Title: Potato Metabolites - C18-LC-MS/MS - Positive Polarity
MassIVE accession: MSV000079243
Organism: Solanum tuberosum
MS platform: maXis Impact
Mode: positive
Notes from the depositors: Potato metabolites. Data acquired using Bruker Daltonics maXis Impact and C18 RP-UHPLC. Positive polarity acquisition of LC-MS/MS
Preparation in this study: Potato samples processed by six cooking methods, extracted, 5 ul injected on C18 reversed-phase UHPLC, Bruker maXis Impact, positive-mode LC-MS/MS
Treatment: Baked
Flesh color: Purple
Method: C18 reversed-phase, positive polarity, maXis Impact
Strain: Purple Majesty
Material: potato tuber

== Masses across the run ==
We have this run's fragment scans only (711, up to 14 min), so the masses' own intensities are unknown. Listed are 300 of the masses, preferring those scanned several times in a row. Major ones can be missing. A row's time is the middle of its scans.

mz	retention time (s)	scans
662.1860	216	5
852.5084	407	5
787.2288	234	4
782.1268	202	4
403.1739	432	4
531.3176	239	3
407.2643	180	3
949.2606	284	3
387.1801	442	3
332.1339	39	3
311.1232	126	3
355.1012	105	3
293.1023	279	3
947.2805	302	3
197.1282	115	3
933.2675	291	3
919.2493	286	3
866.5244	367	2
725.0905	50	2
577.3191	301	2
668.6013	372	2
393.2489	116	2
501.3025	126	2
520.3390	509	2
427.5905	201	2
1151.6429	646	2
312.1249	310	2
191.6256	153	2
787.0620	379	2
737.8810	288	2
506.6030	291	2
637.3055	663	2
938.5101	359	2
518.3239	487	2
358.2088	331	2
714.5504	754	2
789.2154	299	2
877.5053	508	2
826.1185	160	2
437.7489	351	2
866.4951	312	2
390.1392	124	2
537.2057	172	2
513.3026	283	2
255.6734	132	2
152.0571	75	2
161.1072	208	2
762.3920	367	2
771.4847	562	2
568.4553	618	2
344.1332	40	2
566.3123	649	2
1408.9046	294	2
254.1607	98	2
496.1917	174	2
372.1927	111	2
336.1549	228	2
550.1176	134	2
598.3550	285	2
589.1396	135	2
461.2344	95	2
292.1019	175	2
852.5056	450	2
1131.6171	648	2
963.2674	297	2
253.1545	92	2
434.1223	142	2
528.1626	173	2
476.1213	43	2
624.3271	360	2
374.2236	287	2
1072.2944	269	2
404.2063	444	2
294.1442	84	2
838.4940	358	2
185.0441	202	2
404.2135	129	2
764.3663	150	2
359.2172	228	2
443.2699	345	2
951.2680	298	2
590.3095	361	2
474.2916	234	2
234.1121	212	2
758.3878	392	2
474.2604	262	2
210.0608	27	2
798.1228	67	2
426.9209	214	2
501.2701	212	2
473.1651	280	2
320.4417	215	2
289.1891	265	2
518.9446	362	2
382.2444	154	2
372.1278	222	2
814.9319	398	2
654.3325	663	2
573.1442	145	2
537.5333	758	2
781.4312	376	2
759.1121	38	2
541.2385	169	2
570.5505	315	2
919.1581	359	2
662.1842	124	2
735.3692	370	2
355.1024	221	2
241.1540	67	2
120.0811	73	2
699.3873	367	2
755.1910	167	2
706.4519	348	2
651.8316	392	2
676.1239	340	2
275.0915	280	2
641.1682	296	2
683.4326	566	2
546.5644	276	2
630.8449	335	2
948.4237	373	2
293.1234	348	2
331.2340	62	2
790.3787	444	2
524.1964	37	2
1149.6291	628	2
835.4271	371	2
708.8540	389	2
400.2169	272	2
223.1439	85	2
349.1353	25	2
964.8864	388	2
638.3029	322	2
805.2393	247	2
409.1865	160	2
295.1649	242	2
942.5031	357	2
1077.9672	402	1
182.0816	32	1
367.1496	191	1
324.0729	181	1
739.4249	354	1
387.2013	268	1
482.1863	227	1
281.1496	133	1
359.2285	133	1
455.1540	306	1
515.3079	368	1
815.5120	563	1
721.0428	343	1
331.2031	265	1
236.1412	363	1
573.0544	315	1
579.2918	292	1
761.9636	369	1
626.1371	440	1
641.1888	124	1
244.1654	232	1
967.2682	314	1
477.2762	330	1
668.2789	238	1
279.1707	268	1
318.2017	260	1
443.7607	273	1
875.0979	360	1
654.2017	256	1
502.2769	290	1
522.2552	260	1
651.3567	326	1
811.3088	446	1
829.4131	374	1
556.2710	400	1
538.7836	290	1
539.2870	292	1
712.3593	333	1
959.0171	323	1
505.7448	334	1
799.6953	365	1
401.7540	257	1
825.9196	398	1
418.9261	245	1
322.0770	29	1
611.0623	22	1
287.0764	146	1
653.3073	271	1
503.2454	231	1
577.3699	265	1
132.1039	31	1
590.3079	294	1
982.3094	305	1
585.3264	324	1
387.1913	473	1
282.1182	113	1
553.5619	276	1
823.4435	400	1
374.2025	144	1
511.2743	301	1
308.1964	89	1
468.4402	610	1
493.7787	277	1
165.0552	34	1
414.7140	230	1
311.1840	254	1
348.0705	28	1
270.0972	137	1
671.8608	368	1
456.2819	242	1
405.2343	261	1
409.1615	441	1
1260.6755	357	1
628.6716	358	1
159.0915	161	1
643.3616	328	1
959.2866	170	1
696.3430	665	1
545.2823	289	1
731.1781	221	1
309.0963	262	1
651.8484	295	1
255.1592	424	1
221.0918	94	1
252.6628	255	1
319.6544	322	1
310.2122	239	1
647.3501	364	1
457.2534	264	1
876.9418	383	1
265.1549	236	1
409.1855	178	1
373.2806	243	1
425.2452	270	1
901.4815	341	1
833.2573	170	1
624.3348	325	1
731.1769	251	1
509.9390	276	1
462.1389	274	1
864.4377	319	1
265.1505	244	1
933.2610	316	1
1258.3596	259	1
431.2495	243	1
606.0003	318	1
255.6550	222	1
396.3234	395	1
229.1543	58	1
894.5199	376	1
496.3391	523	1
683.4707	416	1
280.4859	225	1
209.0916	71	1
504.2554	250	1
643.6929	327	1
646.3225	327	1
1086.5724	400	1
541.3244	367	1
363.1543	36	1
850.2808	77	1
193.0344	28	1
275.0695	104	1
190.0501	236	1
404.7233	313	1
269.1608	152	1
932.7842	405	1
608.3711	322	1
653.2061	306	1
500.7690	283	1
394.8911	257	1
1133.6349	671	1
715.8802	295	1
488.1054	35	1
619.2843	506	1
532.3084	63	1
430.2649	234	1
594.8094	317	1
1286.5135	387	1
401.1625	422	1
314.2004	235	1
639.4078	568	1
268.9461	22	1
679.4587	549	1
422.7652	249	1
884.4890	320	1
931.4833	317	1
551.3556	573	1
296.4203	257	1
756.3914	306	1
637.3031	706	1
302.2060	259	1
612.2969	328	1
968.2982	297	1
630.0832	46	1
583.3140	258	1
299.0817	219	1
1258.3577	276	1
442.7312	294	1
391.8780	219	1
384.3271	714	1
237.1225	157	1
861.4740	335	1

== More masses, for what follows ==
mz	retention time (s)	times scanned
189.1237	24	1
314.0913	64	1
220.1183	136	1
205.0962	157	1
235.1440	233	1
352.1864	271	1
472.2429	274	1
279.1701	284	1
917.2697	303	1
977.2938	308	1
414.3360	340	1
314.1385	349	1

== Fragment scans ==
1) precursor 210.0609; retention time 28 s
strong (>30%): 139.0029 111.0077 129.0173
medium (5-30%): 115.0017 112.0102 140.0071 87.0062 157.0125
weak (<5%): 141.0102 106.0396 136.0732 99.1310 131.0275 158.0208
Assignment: Likely Citric acid, O=C(O)CC(O)(CC(=O)O)C(=O)O (C6H8O7, [M+NH4]+). Class: Carboxylic acids and derivatives.
Annotated peaks:
  111.0077 C5H3O3+
  115.0017 C4H3O4+
  129.0173 C5H5O4+
  157.0125 C6H5O5+
Chance of each structure for C6H8O7 [M+NH4]+:
  Citric acid, O=C(O)CC(O)(CC(=O)O)C(=O)O: 0.78
  none of these: 0.22

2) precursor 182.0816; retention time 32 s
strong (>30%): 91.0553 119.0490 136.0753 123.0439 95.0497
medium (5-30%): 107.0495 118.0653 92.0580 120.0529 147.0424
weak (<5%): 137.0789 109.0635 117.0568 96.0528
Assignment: Level 2: Tyrosine | C9H11NO3 | [M+H]+ | NC(Cc1ccc(O)cc1)C(=O)O. (Organic acids and derivatives > Carboxylic acids and derivatives).
Annotated peaks:
  91.0553 C7H7+ benzyl/tropylium
  95.0497 C6H7O+ (piece *c1ccc(O)cc1)
  107.0495 C7H7O+ hydroxybenzyl
  119.0490 C8H7O+
  123.0439 C7H7O2+
  136.0753 C8H10NO+ tyrosine immonium

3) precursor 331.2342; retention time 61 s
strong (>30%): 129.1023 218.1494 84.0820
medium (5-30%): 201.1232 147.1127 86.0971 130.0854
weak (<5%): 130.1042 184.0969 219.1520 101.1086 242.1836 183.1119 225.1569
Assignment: [M+H]+ of C15H30N4O4; a weak lead is Lys-Leu-Ala, CC(C)CC(NC(=O)C(N)CCCCN)C(=O)NC(C)C(=O)O or something close to it.
Annotated peaks:
  86.0971 C5H12N+
  130.0854 C6H12NO2+
  147.1127 C6H15N2O2+
  201.1232 C9H17N2O3+
  218.1494 C9H20N3O3+

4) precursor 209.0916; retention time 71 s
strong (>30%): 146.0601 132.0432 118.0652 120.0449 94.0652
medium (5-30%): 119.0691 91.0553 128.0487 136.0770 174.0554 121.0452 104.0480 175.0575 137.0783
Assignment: [M+H]+, C10H12N2O3, Nc1ccccc1C(=O)CC(N)C(=O)O, Kynurenine [level 2]. Class: Organic oxygen compounds / Organooxygen compounds.
Annotated peaks:
  91.0553 C7H7+
  94.0652 C6H8N+ (piece *c1ccccc1N)
  118.0652 C8H8N+
  120.0449 C7H6NO+ (piece *C(=O)c1ccccc1N)
  128.0487 C9H6N+
  132.0432 C8H6NO+
  146.0601 C9H8NO+
  174.0554 C10H8NO2+

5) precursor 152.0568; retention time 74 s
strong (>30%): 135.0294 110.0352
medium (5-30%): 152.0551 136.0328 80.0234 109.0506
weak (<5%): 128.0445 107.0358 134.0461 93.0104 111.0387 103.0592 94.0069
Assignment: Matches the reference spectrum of guanine. Formula C5H5N5O, ion [M+H]+, structure Nc1nc(=O)c2[nH]cnc2[nH]1. Alternative with the same formula: Isoguanine (Nc1nc(=O)[nH]c2nc[nH]c12). Class: Organoheterocyclic compounds / Imidazopyrimidines.
Annotated peaks:
  109.0506 C4H5N4+
  110.0352 C4H4N3O+
  134.0461 C5H4N5+
  135.0294 C5H3N4O+
  152.0551 precursor

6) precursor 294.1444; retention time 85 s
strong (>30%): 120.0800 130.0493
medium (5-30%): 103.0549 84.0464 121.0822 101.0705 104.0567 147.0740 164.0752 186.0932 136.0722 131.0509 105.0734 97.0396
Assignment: [M+H]+ of C14H19N3O4; a weak lead is Phe-Gln, NC(=O)CCC(NC(=O)C(N)Cc1ccccc1)C(=O)O or something close to it. Class: Carboxylic acids and derivatives.
Annotated peaks:
  97.0396 C4H5N2O+
  101.0705 C4H9N2O+
  103.0549 C8H7+
  130.0493 C5H8NO3+
  136.0722 C3H10N3O3+

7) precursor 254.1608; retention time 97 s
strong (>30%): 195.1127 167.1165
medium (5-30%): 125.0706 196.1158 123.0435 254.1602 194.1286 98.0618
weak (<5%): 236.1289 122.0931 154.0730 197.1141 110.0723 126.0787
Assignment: [M+H]+ of C11H19N5O2; a weak lead is Verpacamide A, NC(N)=NCCCC1NC(=O)C2CCCN2C1=O or something close to it. Class: Carboxylic acids and derivatives.
Annotated peaks:
  122.0931 C3H12N3O2+
  123.0435 C7H7O2+
  125.0706 C6H9N2O+
  154.0730 C5H8N5O+
  167.1165 C7H13N5+•
  194.1286 C10H16N3O+
  195.1127 C10H15N2O2+
  254.1602 precursor

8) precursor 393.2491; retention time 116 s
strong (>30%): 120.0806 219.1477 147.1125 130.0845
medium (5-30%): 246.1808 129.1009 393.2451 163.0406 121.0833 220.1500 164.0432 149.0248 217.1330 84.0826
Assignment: [M+H]+ of C20H32N4O4; a weak lead is phenylalanylvalyllysine, CC(C)C(NC(=O)C(N)Cc1ccccc1)C(=O)NC(CCCCN)C(=O)O or something close to it. Class: Polypeptides.
Annotated peaks:
  147.1125 C6H15N2O2+
  217.1330 C13H17N2O+
  219.1477 C13H19N2O+
  246.1808 C11H24N3O3+
  393.2451 precursor

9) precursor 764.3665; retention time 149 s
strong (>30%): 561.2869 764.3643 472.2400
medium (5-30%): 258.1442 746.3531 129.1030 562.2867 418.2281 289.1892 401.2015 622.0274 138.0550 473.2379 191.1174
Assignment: [M+H]+ of C31H53N7O15; a weak lead is CC(=O)NC1C(O)OC(CO)C(O)C1OC(C)C(=O)NC(C)C(=O)NC(CCC(=O)NC(CCCCN)C(=O)NC(C)C(=O)NC(C)C(=O)O)C(=O)O or something close to it. Class: Polypeptides.
Annotated peaks:
  138.0550 C7H8NO2+
  191.1174 C11H15N2O+
  258.1442 C11H20N3O4+
  746.3531 C31H52N7O14+
  764.3643 precursor
Chance of each structure for C31H53N7O15 [M+H]+:
  CC(=O)NC1C(O)OC(CO)C(O)C1OC(C)C(=O)NC(C)C(=O)NC(CCC(=O)NC(CCCCN)C(=O)NC(C)C(=O)NC(C)C(=O)O)C(=O)O: 0.41
  none of these: 0.59

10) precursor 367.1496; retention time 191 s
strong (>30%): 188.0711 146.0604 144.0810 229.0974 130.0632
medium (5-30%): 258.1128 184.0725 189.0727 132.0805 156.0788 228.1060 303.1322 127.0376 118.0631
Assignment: Likely 1-beta-D-Glucopyranosyl-L-tryptophan, NC(Cc1cn(C2OC(CO)C(O)C(O)C2O)c2ccccc12)C(=O)O or a close isomer (C17H22N2O7, [M+H]+).
Annotated peaks:
  132.0805 C9H10N+
  144.0810 C10H10N+
  146.0604 C9H8NO+
  188.0711 C11H10NO2+
  229.0974 C13H13N2O2+
  258.1128 C15H16NO3+
  303.1322 C16H19N2O4+
Chance of each structure for C17H22N2O7 [M+H]+:
  1-beta-D-Glucopyranosyl-L-tryptophan, NC(Cc1cn(C2OC(CO)C(O)C(O)C2O)c2ccccc12)C(=O)O: 0.39
  Tryptophan 2-C-mannoside, NC(Cc1c(C2OC(CO)C(O)C(O)C2O)[nH]c2ccccc12)C(=O)O: 0.05
  NC(Cc1c[nH]c2ccccc12)C(=O)OC1C(O)OC(CO)C(O)C1O: 0.03
  O=CC(NC(Cc1c[nH]c2ccccc12)C(=O)O)C(O)C(O)C(O)CO (in silico): 0.03
  none of these: 0.50

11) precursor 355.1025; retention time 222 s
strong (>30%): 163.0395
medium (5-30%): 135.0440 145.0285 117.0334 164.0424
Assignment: [M+H]+, C16H18O9, O=C(C=Cc1ccc(O)c(O)c1)OC1CC(O)(C(=O)O)CC(O)C1O, Chlorogenic Acid [level 2] Alternative with the same formula: Cryptochlorogenic acid (O=C(C=Cc1ccc(O)c(O)c1)OC1C(O)CC(O)(C(=O)O)CC1O). Class: Organic oxygen compounds / Organooxygen compounds.
Annotated peaks:
  117.0334 C8H5O+
  135.0440 C8H7O2+
  145.0285 C9H5O2+
  163.0395 C9H7O3+

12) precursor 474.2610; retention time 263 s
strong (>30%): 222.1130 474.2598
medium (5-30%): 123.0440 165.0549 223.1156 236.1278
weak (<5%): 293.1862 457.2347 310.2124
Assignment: Likely Di-dihydrocaffeoyl spermidine, O=C(CCc1ccc(O)c(O)c1)NCCCCNCCCNC(=O)CCc1ccc(O)c(O)c1 (C25H35N3O6, [M+H]+). Class: Phenols.
Annotated peaks:
  123.0440 C7H7O2+ (piece *Cc1ccc(O)c(O)c1)
  165.0549 C9H9O3+ (piece *C(=O)CCc1ccc(O)c(O)c1)
  222.1130 C12H16NO3+ (piece *CCCNC(=O)CCc1ccc(O)c(O)c1)
  236.1278 C13H18NO3+ (piece *CCCCNC(=O)CCc1ccc(O)c(O)c1)
  293.1862 C16H25N2O3+
  474.2598 precursor
Chance of each structure for C25H35N3O6 [M+H]+:
  Di-dihydrocaffeoyl spermidine, O=C(CCc1ccc(O)c(O)c1)NCCCCNCCCNC(=O)CCc1ccc(O)c(O)c1: 0.81
  NCCCCN(CCCNC(=O)CCc1ccc(O)c(O)c1)C(=O)CCc1ccc(O)c(O)c1: 0.06
  NCCCNCCCCN(C(=O)CCc1ccc(O)c(O)c1)C(=O)CCc1ccc(O)c(O)c1: 0.03
  NCCCN(CCCCNC(=O)CCc1ccc(O)c(O)c1)C(=O)CCc1ccc(O)c(O)c1: 0.03
  none of these: 0.07

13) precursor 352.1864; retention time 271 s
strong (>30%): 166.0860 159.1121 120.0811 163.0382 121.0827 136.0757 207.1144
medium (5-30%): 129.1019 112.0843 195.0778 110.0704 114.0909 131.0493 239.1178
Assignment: [M+H]+ of C17H25N3O5; a weak lead is Ser-Val-Phe, CC(C)C(NC(=O)C(N)CO)C(=O)NC(Cc1ccccc1)C(=O)O or something close to it.
Annotated peaks:
  110.0704 C5H8N3+
  114.0909 C6H12NO+
  131.0493 C9H7O+
  136.0757 C8H10NO+
  159.1121 C7H15N2O2+
  163.0382 C9H7O3+
  166.0860 C9H12NO2+
  195.0778 C9H11N2O3+
  239.1178 C15H15N2O+
Chance of each structure for C17H25N3O5 [M+H]+:
  Ser-Val-Phe, CC(C)C(NC(=O)C(N)CO)C(=O)NC(Cc1ccccc1)C(=O)O: 0.09
  Val-Ser-Phe, CC(C)C(N)C(=O)NC(CO)C(=O)NC(Cc1ccccc1)C(=O)O: 0.05
  none of these: 0.86

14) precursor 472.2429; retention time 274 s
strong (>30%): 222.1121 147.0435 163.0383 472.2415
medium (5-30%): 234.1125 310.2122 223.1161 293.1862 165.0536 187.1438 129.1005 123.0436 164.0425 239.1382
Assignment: Tentatively O=C(C=Cc1ccc(O)c(O)c1)NCCCCNCCCNC(=O)CCc1ccc(O)c(O)c1 (C25H33N3O6, [M+H]+).
Annotated peaks:
  123.0436 C7H7O2+
  147.0435 C9H7O2+
  163.0383 C9H7O3+
  187.1438 C9H19N2O2+
  222.1121 C12H16NO3+
  234.1125 C13H16NO3+
  239.1382 C12H19N2O3+
  293.1862 C16H25N2O3+
  310.2122 C16H28N3O3+
  472.2415 precursor
Chance of each structure for C25H33N3O6 [M+H]+:
  O=C(C=Cc1ccc(O)c(O)c1)NCCCCNCCCNC(=O)CCc1ccc(O)c(O)c1: 0.56
  none of these: 0.44

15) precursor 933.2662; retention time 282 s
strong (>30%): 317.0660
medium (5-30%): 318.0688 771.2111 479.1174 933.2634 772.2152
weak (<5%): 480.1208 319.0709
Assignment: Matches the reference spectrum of Petunidin-3-coumaroyl rutinoside-5-glucoside. Formula C43H49O23, ion [M]+, structure COc1cc(-c2[o+]c3cc(O)cc(OC4OC(CO)C(O)C(O)C4O)c3cc2OC2OC(COC3OC(C)C(OC(=O)C=Cc4ccc(O)cc4)C(O)C3O)C(O)C(O)C2O)cc(O)c1O. Regioisomers cannot be ruled out by MS2. (Phenylpropanoids and polyketides > Flavonoids).
Annotated peaks:
  317.0660 C16H13O7+
  479.1174 C22H23O12+
  771.2111 C37H39O18+
  933.2634 precursor

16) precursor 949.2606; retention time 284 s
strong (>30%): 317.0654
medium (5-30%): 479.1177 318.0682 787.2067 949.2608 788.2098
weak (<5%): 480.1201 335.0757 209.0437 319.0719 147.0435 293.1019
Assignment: [M]+ of C43H49O24; a weak lead is COc1cc(-c2[o+]c3cc(O)cc(OC4OC(CO)C(O)C(O)C4O)c3cc2OC2OC(COC3OC(C)C(OC(=O)C=Cc4ccc(O)c(O)c4)C(O)C3O)C(O)C(O)C2O)cc(O)c1O or something close to it. Class: Flavonoids.
Annotated peaks:
  317.0654 C16H13O7+
  479.1177 C22H23O12+
  787.2067 C37H39O19+
  949.2608 precursor
Chance of each structure for C43H49O24 [M]+:
  COc1cc(-c2[o+]c3cc(O)cc(OC4OC(CO)C(O)C(O)C4O)c3cc2OC2OC(COC3OC(C)C(OC(=O)C=Cc4ccc(O)c(O)c4)C(O)C3O)C(O)C(O)C2O)cc(O)c1O: 0.38
  COc1cc(-c2[o+]c3cc(O)cc(OC4OC(CO)C(O)C(O)C4O)c3cc2OC2OC(COC3OC(C)C(O)C(O)C3O)C(O)C(OC(=O)C=Cc3ccc(O)c(O)c3)C2O)cc(O)c1O: 0.06
  none of these: 0.56

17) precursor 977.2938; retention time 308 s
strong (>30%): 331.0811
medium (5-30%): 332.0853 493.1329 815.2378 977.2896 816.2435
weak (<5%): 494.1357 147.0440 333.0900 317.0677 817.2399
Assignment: [M]+ of C45H53O24; a weak lead is COc1cc(C=CC(=O)OC2C(C)OC(OCC3OC(Oc4cc5c(OC6OC(CO)C(O)C(O)C6O)cc(O)cc5[o+]c4-c4cc(OC)c(O)c(OC)c4)C(O)C(O)C3O)C(O)C2O)ccc1O or something close to it. Class: Flavonoids.
Annotated peaks:
  331.0811 C17H15O7+
  493.1329 C23H25O12+
  815.2378 C39H43O19+
  977.2896 precursor

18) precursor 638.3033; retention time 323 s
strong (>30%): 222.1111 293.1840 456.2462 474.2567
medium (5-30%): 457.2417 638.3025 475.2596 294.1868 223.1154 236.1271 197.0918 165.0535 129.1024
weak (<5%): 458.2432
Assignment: Tentatively O=C(CCc1ccc(O)c(O)c1)NCCCCN(CCCNC(=O)CCc1ccc(O)c(O)c1)C(=O)CCc1ccc(O)c(O)c1 (C34H43N3O9, [M+H]+). Class: Phenols.
Annotated peaks:
  197.0918 C9H13N2O3+
  222.1111 C12H16NO3+
  236.1271 C13H18NO3+
  457.2417 C23H37O9+
  638.3025 precursor
Chance of each structure for C34H43N3O9 [M+H]+:
  O=C(CCc1ccc(O)c(O)c1)NCCCCN(CCCNC(=O)CCc1ccc(O)c(O)c1)C(=O)CCc1ccc(O)c(O)c1: 0.58
  none of these: 0.42

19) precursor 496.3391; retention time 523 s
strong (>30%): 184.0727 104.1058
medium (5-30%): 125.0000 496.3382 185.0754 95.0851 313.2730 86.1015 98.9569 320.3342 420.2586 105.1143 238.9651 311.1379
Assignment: Lipid: LPC 16:0 (C24H50NO7P, [M+H]+).
Annotated peaks:
  95.0851 C7H11+
  125.0000 C2H6O4P+
  184.0727 C5H15NO4P+
  313.2730 C19H37O3+
  496.3382 precursor

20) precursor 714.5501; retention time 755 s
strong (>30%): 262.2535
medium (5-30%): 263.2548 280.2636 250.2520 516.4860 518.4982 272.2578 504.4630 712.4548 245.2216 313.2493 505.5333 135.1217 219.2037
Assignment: Probably HexCer 34:2;O3, C40H75NO9, as [M+H]+.
Annotated peaks:
  250.2520 C17H32N+
  262.2535 C18H32N+
  272.2578 C16H34NO2+
  280.2636 C18H34NO+
  504.4630 C29H62NO5+
  505.5333 C35H69O+

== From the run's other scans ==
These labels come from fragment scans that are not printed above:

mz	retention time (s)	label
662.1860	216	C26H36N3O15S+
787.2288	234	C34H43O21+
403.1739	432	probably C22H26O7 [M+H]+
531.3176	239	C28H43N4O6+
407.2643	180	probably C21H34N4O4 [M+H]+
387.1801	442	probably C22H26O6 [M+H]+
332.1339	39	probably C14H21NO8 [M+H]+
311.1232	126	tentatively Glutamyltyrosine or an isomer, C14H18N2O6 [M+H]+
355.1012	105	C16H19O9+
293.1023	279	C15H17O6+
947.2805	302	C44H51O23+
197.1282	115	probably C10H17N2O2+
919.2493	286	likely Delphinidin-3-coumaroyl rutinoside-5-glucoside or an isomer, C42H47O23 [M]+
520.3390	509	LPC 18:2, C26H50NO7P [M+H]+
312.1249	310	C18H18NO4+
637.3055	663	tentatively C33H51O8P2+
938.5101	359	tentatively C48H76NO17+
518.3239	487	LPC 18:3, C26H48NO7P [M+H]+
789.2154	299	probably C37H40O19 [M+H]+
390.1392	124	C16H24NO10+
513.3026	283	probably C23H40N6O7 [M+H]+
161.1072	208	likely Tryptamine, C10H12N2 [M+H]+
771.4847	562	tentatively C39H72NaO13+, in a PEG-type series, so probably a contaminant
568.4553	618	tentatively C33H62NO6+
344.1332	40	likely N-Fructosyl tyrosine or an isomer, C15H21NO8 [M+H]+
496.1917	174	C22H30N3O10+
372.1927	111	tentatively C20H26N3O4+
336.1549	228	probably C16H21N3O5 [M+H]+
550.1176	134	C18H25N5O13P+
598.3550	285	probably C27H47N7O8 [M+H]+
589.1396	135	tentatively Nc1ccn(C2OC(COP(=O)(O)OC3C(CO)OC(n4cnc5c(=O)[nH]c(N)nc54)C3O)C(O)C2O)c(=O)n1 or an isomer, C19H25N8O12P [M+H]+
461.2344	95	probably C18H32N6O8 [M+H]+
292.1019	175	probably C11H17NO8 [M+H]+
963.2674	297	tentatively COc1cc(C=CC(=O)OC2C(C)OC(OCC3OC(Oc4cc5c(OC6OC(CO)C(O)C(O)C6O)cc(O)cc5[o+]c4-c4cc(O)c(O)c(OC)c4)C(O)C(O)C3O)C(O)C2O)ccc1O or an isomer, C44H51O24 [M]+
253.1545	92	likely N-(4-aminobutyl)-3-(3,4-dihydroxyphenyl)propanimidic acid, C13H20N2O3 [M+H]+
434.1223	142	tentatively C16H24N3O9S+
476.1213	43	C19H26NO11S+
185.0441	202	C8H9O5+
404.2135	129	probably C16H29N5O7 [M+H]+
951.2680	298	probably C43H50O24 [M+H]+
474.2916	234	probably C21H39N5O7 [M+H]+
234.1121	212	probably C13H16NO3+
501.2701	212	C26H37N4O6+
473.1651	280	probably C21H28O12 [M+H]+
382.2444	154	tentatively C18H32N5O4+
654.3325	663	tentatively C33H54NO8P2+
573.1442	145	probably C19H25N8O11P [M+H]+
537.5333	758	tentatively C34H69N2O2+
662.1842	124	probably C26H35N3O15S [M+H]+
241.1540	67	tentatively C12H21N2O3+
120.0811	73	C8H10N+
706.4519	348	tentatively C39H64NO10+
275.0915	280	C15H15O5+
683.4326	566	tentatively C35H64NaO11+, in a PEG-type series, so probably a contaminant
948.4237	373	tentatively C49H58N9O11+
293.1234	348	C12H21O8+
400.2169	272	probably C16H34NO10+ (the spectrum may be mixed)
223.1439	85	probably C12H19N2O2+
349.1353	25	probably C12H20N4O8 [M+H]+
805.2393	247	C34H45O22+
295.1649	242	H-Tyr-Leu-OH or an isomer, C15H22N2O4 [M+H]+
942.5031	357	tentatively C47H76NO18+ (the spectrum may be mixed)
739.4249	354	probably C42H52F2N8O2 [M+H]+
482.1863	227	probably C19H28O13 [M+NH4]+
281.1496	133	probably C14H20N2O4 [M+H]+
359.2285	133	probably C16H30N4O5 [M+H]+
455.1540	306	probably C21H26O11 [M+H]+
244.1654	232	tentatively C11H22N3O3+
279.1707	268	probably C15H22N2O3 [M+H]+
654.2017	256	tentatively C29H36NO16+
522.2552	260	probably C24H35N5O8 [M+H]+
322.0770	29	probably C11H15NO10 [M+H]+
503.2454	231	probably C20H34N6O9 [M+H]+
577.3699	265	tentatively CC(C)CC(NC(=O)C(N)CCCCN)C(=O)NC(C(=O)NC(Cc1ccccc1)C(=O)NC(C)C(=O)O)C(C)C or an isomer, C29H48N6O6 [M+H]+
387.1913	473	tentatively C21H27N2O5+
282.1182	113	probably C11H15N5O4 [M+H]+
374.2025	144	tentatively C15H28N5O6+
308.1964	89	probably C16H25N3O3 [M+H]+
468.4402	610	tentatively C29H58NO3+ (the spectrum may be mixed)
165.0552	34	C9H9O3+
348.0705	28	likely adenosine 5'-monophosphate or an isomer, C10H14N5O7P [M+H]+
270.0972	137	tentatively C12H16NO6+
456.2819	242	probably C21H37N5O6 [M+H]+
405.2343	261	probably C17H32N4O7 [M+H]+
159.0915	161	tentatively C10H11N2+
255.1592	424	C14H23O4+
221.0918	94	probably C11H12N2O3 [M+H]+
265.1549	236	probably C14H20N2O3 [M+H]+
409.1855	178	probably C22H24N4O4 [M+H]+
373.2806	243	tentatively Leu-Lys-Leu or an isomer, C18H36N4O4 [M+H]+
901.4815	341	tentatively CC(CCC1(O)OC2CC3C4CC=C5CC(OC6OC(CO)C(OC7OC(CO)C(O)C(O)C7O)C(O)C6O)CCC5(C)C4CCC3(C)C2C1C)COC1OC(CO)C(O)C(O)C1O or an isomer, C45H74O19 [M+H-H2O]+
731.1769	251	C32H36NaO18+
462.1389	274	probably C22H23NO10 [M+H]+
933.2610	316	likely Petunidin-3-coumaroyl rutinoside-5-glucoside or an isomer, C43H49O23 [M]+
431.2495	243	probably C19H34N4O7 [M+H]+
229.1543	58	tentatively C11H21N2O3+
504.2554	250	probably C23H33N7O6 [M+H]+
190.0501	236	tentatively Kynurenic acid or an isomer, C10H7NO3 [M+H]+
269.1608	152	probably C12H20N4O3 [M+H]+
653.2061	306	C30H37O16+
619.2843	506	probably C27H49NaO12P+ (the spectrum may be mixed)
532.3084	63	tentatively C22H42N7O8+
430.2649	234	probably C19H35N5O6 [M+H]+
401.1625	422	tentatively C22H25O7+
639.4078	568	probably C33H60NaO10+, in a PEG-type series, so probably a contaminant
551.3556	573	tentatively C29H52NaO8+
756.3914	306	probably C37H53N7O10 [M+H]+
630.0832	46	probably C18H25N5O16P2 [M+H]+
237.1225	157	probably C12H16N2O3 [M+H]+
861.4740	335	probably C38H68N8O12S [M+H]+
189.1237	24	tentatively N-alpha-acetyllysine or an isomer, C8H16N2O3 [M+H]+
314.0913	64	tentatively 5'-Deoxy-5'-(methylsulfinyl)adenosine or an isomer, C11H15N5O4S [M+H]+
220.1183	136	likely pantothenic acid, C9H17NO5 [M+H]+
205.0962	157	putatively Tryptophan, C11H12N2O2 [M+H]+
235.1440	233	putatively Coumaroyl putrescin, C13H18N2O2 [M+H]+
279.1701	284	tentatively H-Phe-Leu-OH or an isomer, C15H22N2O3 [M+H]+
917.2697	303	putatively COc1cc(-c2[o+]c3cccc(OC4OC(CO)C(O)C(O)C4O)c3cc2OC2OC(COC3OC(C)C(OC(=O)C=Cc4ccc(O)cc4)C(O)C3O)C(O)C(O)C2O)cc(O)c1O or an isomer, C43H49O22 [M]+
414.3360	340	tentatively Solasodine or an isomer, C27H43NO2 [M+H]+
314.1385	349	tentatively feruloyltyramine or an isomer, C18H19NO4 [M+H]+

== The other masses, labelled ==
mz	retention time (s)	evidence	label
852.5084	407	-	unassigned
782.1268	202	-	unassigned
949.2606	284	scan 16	tentatively COc1cc(-c2[o+]c3cc(O)cc(OC4OC(CO)C(O)C(O)C4O)c3cc2OC2OC(COC3OC(C)C(OC(=O)C=Cc4ccc(O)c(O)c4)C(O)C3O)C(O)C(O)C2O)cc(O)c1O or an isomer, C43H49O24 [M]+
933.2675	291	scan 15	putatively Petunidin-3-coumaroyl rutinoside-5-glucoside or an isomer, C43H49O23 [M]+
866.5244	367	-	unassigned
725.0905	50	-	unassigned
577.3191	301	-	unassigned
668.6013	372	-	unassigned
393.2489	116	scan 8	tentatively phenylalanylvalyllysine or an isomer, C20H32N4O4 [M+H]+
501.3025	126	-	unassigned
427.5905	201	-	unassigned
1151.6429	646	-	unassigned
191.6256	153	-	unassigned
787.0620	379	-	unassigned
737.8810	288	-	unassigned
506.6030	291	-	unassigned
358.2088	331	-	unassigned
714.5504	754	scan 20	likely HexCer 34:2;O3, C40H75NO9 [M+H]+
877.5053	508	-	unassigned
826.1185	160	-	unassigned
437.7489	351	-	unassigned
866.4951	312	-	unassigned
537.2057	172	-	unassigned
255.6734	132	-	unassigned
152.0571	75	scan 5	putatively guanine or an isomer, C5H5N5O [M+H]+
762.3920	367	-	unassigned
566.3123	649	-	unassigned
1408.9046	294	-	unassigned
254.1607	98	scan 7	tentatively Verpacamide A or an isomer, C11H19N5O2 [M+H]+
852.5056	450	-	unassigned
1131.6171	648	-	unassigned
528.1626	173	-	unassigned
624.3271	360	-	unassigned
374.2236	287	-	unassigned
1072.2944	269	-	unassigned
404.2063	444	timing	probably [M+NH4]+ of the molecule that gives 387.1801 (C22H26O6)
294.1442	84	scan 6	tentatively Phe-Gln or an isomer, C14H19N3O4 [M+H]+
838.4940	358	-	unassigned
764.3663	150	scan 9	tentatively CC(=O)NC1C(O)OC(CO)C(O)C1OC(C)C(=O)NC(C)C(=O)NC(CCC(=O)NC(CCCCN)C(=O)NC(C)C(=O)NC(C)C(=O)O)C(=O)O or an isomer, C31H53N7O15 [M+H]+
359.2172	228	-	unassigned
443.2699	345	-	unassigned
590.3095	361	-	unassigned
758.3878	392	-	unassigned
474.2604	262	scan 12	likely Di-dihydrocaffeoyl spermidine, C25H35N3O6 [M+H]+
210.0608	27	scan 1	likely Citric acid, C6H8O7 [M+NH4]+
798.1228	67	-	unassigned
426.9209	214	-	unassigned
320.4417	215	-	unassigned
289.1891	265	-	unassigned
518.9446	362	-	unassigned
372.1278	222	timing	probably [M+NH4]+ of the molecule that gives 355.1024 (putatively Chlorogenic Acid or an isomer)
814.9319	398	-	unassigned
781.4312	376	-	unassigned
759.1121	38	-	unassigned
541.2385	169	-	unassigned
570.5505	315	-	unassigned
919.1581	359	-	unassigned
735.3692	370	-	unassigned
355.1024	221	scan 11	putatively Chlorogenic Acid or an isomer, C16H18O9 [M+H]+
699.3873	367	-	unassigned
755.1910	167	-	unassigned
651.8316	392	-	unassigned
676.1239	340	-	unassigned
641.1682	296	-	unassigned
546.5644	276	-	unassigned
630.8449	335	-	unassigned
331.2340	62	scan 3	tentatively Lys-Leu-Ala or an isomer, C15H30N4O4 [M+H]+
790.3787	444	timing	probably [2M+NH4]+ of the molecule that gives 387.1801 (C22H26O6)
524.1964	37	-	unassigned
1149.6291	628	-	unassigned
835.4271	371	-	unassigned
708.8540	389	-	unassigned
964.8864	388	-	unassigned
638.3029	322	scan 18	tentatively O=C(CCc1ccc(O)c(O)c1)NCCCCN(CCCNC(=O)CCc1ccc(O)c(O)c1)C(=O)CCc1ccc(O)c(O)c1, C34H43N3O9 [M+H]+
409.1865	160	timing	probably [2M+H]+ of the molecule that gives 205.0962 (putatively Tryptophan)
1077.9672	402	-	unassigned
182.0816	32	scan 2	putatively Tyrosine, C9H11NO3 [M+H]+
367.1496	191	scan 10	likely 1-beta-D-Glucopyranosyl-L-tryptophan or an isomer, C17H22N2O7 [M+H]+
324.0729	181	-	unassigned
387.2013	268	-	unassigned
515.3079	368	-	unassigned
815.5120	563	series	probably a PEG-type polymer or detergent, one of a series 44.026 Da apart in neutral mass
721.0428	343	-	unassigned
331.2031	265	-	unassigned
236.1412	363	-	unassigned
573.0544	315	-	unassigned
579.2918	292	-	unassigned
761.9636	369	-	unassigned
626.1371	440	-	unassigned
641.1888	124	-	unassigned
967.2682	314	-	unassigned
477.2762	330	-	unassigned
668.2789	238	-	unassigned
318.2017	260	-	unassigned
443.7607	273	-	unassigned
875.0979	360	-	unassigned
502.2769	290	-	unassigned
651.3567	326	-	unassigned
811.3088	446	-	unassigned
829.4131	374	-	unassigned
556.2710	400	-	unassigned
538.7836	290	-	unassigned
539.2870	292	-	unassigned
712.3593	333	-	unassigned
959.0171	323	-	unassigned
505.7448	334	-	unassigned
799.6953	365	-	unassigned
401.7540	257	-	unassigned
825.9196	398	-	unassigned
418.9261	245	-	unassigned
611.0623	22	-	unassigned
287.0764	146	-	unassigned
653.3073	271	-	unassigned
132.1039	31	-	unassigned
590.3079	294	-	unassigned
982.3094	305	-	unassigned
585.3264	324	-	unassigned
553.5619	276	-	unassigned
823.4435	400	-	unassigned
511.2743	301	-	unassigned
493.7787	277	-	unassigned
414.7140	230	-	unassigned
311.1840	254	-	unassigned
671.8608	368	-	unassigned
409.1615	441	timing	probably [M+Na]+ of the molecule that gives 387.1801 (C22H26O6)
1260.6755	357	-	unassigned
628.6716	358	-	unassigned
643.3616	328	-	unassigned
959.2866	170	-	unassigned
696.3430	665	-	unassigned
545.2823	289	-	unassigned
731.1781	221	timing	probably [2M+Na]+ of the molecule that gives 355.1024 (putatively Chlorogenic Acid or an isomer)
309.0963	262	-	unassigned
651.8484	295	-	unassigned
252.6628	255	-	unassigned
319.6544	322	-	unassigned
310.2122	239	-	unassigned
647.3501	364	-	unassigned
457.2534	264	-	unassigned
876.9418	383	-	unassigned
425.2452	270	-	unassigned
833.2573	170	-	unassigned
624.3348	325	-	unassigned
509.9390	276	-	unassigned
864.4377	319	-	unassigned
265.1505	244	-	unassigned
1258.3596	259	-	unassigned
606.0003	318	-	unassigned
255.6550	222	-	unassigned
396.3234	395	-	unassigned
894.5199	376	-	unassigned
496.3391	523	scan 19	LPC 16:0, C24H50NO7P [M+H]+
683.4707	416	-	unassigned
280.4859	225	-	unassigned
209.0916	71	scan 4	putatively Kynurenine, C10H12N2O3 [M+H]+
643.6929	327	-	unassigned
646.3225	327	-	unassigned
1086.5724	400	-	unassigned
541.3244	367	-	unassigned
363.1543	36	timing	probably [2M+H]+ of the molecule that gives 182.0816 (putatively Tyrosine)
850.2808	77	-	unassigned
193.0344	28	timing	probably [M+H]+ of the molecule that gives 210.0608 (likely Citric acid)
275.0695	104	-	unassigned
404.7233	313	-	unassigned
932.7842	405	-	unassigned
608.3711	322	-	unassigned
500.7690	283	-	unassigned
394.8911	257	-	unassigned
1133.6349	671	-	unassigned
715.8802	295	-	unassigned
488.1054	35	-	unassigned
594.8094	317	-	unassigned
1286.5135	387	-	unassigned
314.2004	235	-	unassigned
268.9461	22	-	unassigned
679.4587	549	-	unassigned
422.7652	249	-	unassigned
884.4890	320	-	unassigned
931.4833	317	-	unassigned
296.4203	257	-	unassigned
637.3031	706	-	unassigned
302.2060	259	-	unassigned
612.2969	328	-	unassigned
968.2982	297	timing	probably [M+NH4]+ of the molecule that gives 951.2680 (C43H50O24)
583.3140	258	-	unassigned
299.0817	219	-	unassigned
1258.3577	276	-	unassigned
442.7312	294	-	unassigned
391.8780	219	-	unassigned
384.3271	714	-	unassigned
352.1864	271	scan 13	tentatively Ser-Val-Phe or an isomer, C17H25N3O5 [M+H]+
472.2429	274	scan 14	tentatively O=C(C=Cc1ccc(O)c(O)c1)NCCCCNCCCNC(=O)CCc1ccc(O)c(O)c1, C25H33N3O6 [M+H]+
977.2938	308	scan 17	tentatively COc1cc(C=CC(=O)OC2C(C)OC(OCC3OC(Oc4cc5c(OC6OC(CO)C(O)C(O)C6O)cc(O)cc5[o+]c4-c4cc(OC)c(O)c(OC)c4)C(O)C(O)C3O)C(O)C2O)ccc1O or an isomer, C45H53O24 [M]+

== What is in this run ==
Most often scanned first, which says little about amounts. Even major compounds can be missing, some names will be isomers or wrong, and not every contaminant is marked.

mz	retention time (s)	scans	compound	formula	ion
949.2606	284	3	tentatively COc1cc(-c2[o+]c3cc(O)cc(OC4OC(CO)C(O)C(O)C4O)c3cc2OC2OC(COC3OC(C)C(OC(=O)C=Cc4ccc(O)c(O)c4)C(O)C3O)C(O)C(O)C2O)cc(O)c1O or an isomer	C43H49O24	[M]+
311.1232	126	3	tentatively Glutamyltyrosine or an isomer	C14H18N2O6	[M+H]+
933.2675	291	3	putatively Petunidin-3-coumaroyl rutinoside-5-glucoside or an isomer	C43H49O23	[M]+
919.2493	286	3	likely Delphinidin-3-coumaroyl rutinoside-5-glucoside or an isomer	C42H47O23	[M]+
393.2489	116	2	tentatively phenylalanylvalyllysine or an isomer	C20H32N4O4	[M+H]+
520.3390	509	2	LPC 18:2	C26H50NO7P	[M+H]+
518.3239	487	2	LPC 18:3	C26H48NO7P	[M+H]+
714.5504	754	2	likely HexCer 34:2;O3	C40H75NO9	[M+H]+
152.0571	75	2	putatively guanine or an isomer	C5H5N5O	[M+H]+
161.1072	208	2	likely Tryptamine	C10H12N2	[M+H]+
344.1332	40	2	likely N-Fructosyl tyrosine or an isomer	C15H21NO8	[M+H]+
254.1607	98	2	tentatively Verpacamide A or an isomer	C11H19N5O2	[M+H]+
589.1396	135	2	tentatively Nc1ccn(C2OC(COP(=O)(O)OC3C(CO)OC(n4cnc5c(=O)[nH]c(N)nc54)C3O)C(O)C2O)c(=O)n1 or an isomer	C19H25N8O12P	[M+H]+
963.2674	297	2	tentatively COc1cc(C=CC(=O)OC2C(C)OC(OCC3OC(Oc4cc5c(OC6OC(CO)C(O)C(O)C6O)cc(O)cc5[o+]c4-c4cc(O)c(O)c(OC)c4)C(O)C(O)C3O)C(O)C2O)ccc1O or an isomer	C44H51O24	[M]+
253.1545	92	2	likely N-(4-aminobutyl)-3-(3,4-dihydroxyphenyl)propanimidic acid	C13H20N2O3	[M+H]+
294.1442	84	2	tentatively Phe-Gln or an isomer	C14H19N3O4	[M+H]+
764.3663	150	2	tentatively CC(=O)NC1C(O)OC(CO)C(O)C1OC(C)C(=O)NC(C)C(=O)NC(CCC(=O)NC(CCCCN)C(=O)NC(C)C(=O)NC(C)C(=O)O)C(=O)O or an isomer	C31H53N7O15	[M+H]+
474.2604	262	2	likely Di-dihydrocaffeoyl spermidine	C25H35N3O6	[M+H]+
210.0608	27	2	likely Citric acid	C6H8O7	[M+NH4]+
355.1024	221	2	putatively Chlorogenic Acid or an isomer	C16H18O9	[M+H]+
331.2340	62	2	tentatively Lys-Leu-Ala or an isomer	C15H30N4O4	[M+H]+
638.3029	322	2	tentatively O=C(CCc1ccc(O)c(O)c1)NCCCCN(CCCNC(=O)CCc1ccc(O)c(O)c1)C(=O)CCc1ccc(O)c(O)c1	C34H43N3O9	[M+H]+
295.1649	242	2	H-Tyr-Leu-OH or an isomer	C15H22N2O4	[M+H]+
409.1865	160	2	putatively Tryptophan	C11H12N2O2	probably [2M+H]+
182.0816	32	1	putatively Tyrosine	C9H11NO3	[M+H]+
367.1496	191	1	likely 1-beta-D-Glucopyranosyl-L-tryptophan or an isomer	C17H22N2O7	[M+H]+
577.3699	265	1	tentatively CC(C)CC(NC(=O)C(N)CCCCN)C(=O)NC(C(=O)NC(Cc1ccccc1)C(=O)NC(C)C(=O)O)C(C)C or an isomer	C29H48N6O6	[M+H]+
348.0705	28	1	likely adenosine 5'-monophosphate or an isomer	C10H14N5O7P	[M+H]+
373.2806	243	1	tentatively Leu-Lys-Leu or an isomer	C18H36N4O4	[M+H]+
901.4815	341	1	tentatively CC(CCC1(O)OC2CC3C4CC=C5CC(OC6OC(CO)C(OC7OC(CO)C(O)C(O)C7O)C(O)C6O)CCC5(C)C4CCC3(C)C2C1C)COC1OC(CO)C(O)C(O)C1O or an isomer	C45H74O19	[M+H-H2O]+
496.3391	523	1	LPC 16:0	C24H50NO7P	[M+H]+
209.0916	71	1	putatively Kynurenine	C10H12N2O3	[M+H]+
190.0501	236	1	tentatively Kynurenic acid or an isomer	C10H7NO3	[M+H]+
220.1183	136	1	likely pantothenic acid	C9H17NO5	[M+H]+
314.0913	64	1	tentatively 5'-Deoxy-5'-(methylsulfinyl)adenosine or an isomer	C11H15N5O4S	[M+H]+
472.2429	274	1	tentatively O=C(C=Cc1ccc(O)c(O)c1)NCCCCNCCCNC(=O)CCc1ccc(O)c(O)c1	C25H33N3O6	[M+H]+
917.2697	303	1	putatively COc1cc(-c2[o+]c3cccc(OC4OC(CO)C(O)C(O)C4O)c3cc2OC2OC(COC3OC(C)C(OC(=O)C=Cc4ccc(O)cc4)C(O)C3O)C(O)C(O)C2O)cc(O)c1O or an isomer	C43H49O22	[M]+
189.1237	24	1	tentatively N-alpha-acetyllysine or an isomer	C8H16N2O3	[M+H]+
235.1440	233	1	putatively Coumaroyl putrescin	C13H18N2O2	[M+H]+
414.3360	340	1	tentatively Solasodine or an isomer	C27H43NO2	[M+H]+
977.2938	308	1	tentatively COc1cc(C=CC(=O)OC2C(C)OC(OCC3OC(Oc4cc5c(OC6OC(CO)C(O)C(O)C6O)cc(O)cc5[o+]c4-c4cc(OC)c(O)c(OC)c4)C(O)C(O)C3O)C(O)C2O)ccc1O or an isomer	C45H53O24	[M]+
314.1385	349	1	tentatively feruloyltyramine or an isomer	C18H19NO4	[M+H]+
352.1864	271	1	tentatively Ser-Val-Phe or an isomer	C17H25N3O5	[M+H]+
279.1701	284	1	tentatively H-Phe-Leu-OH or an isomer	C15H22N2O3	[M+H]+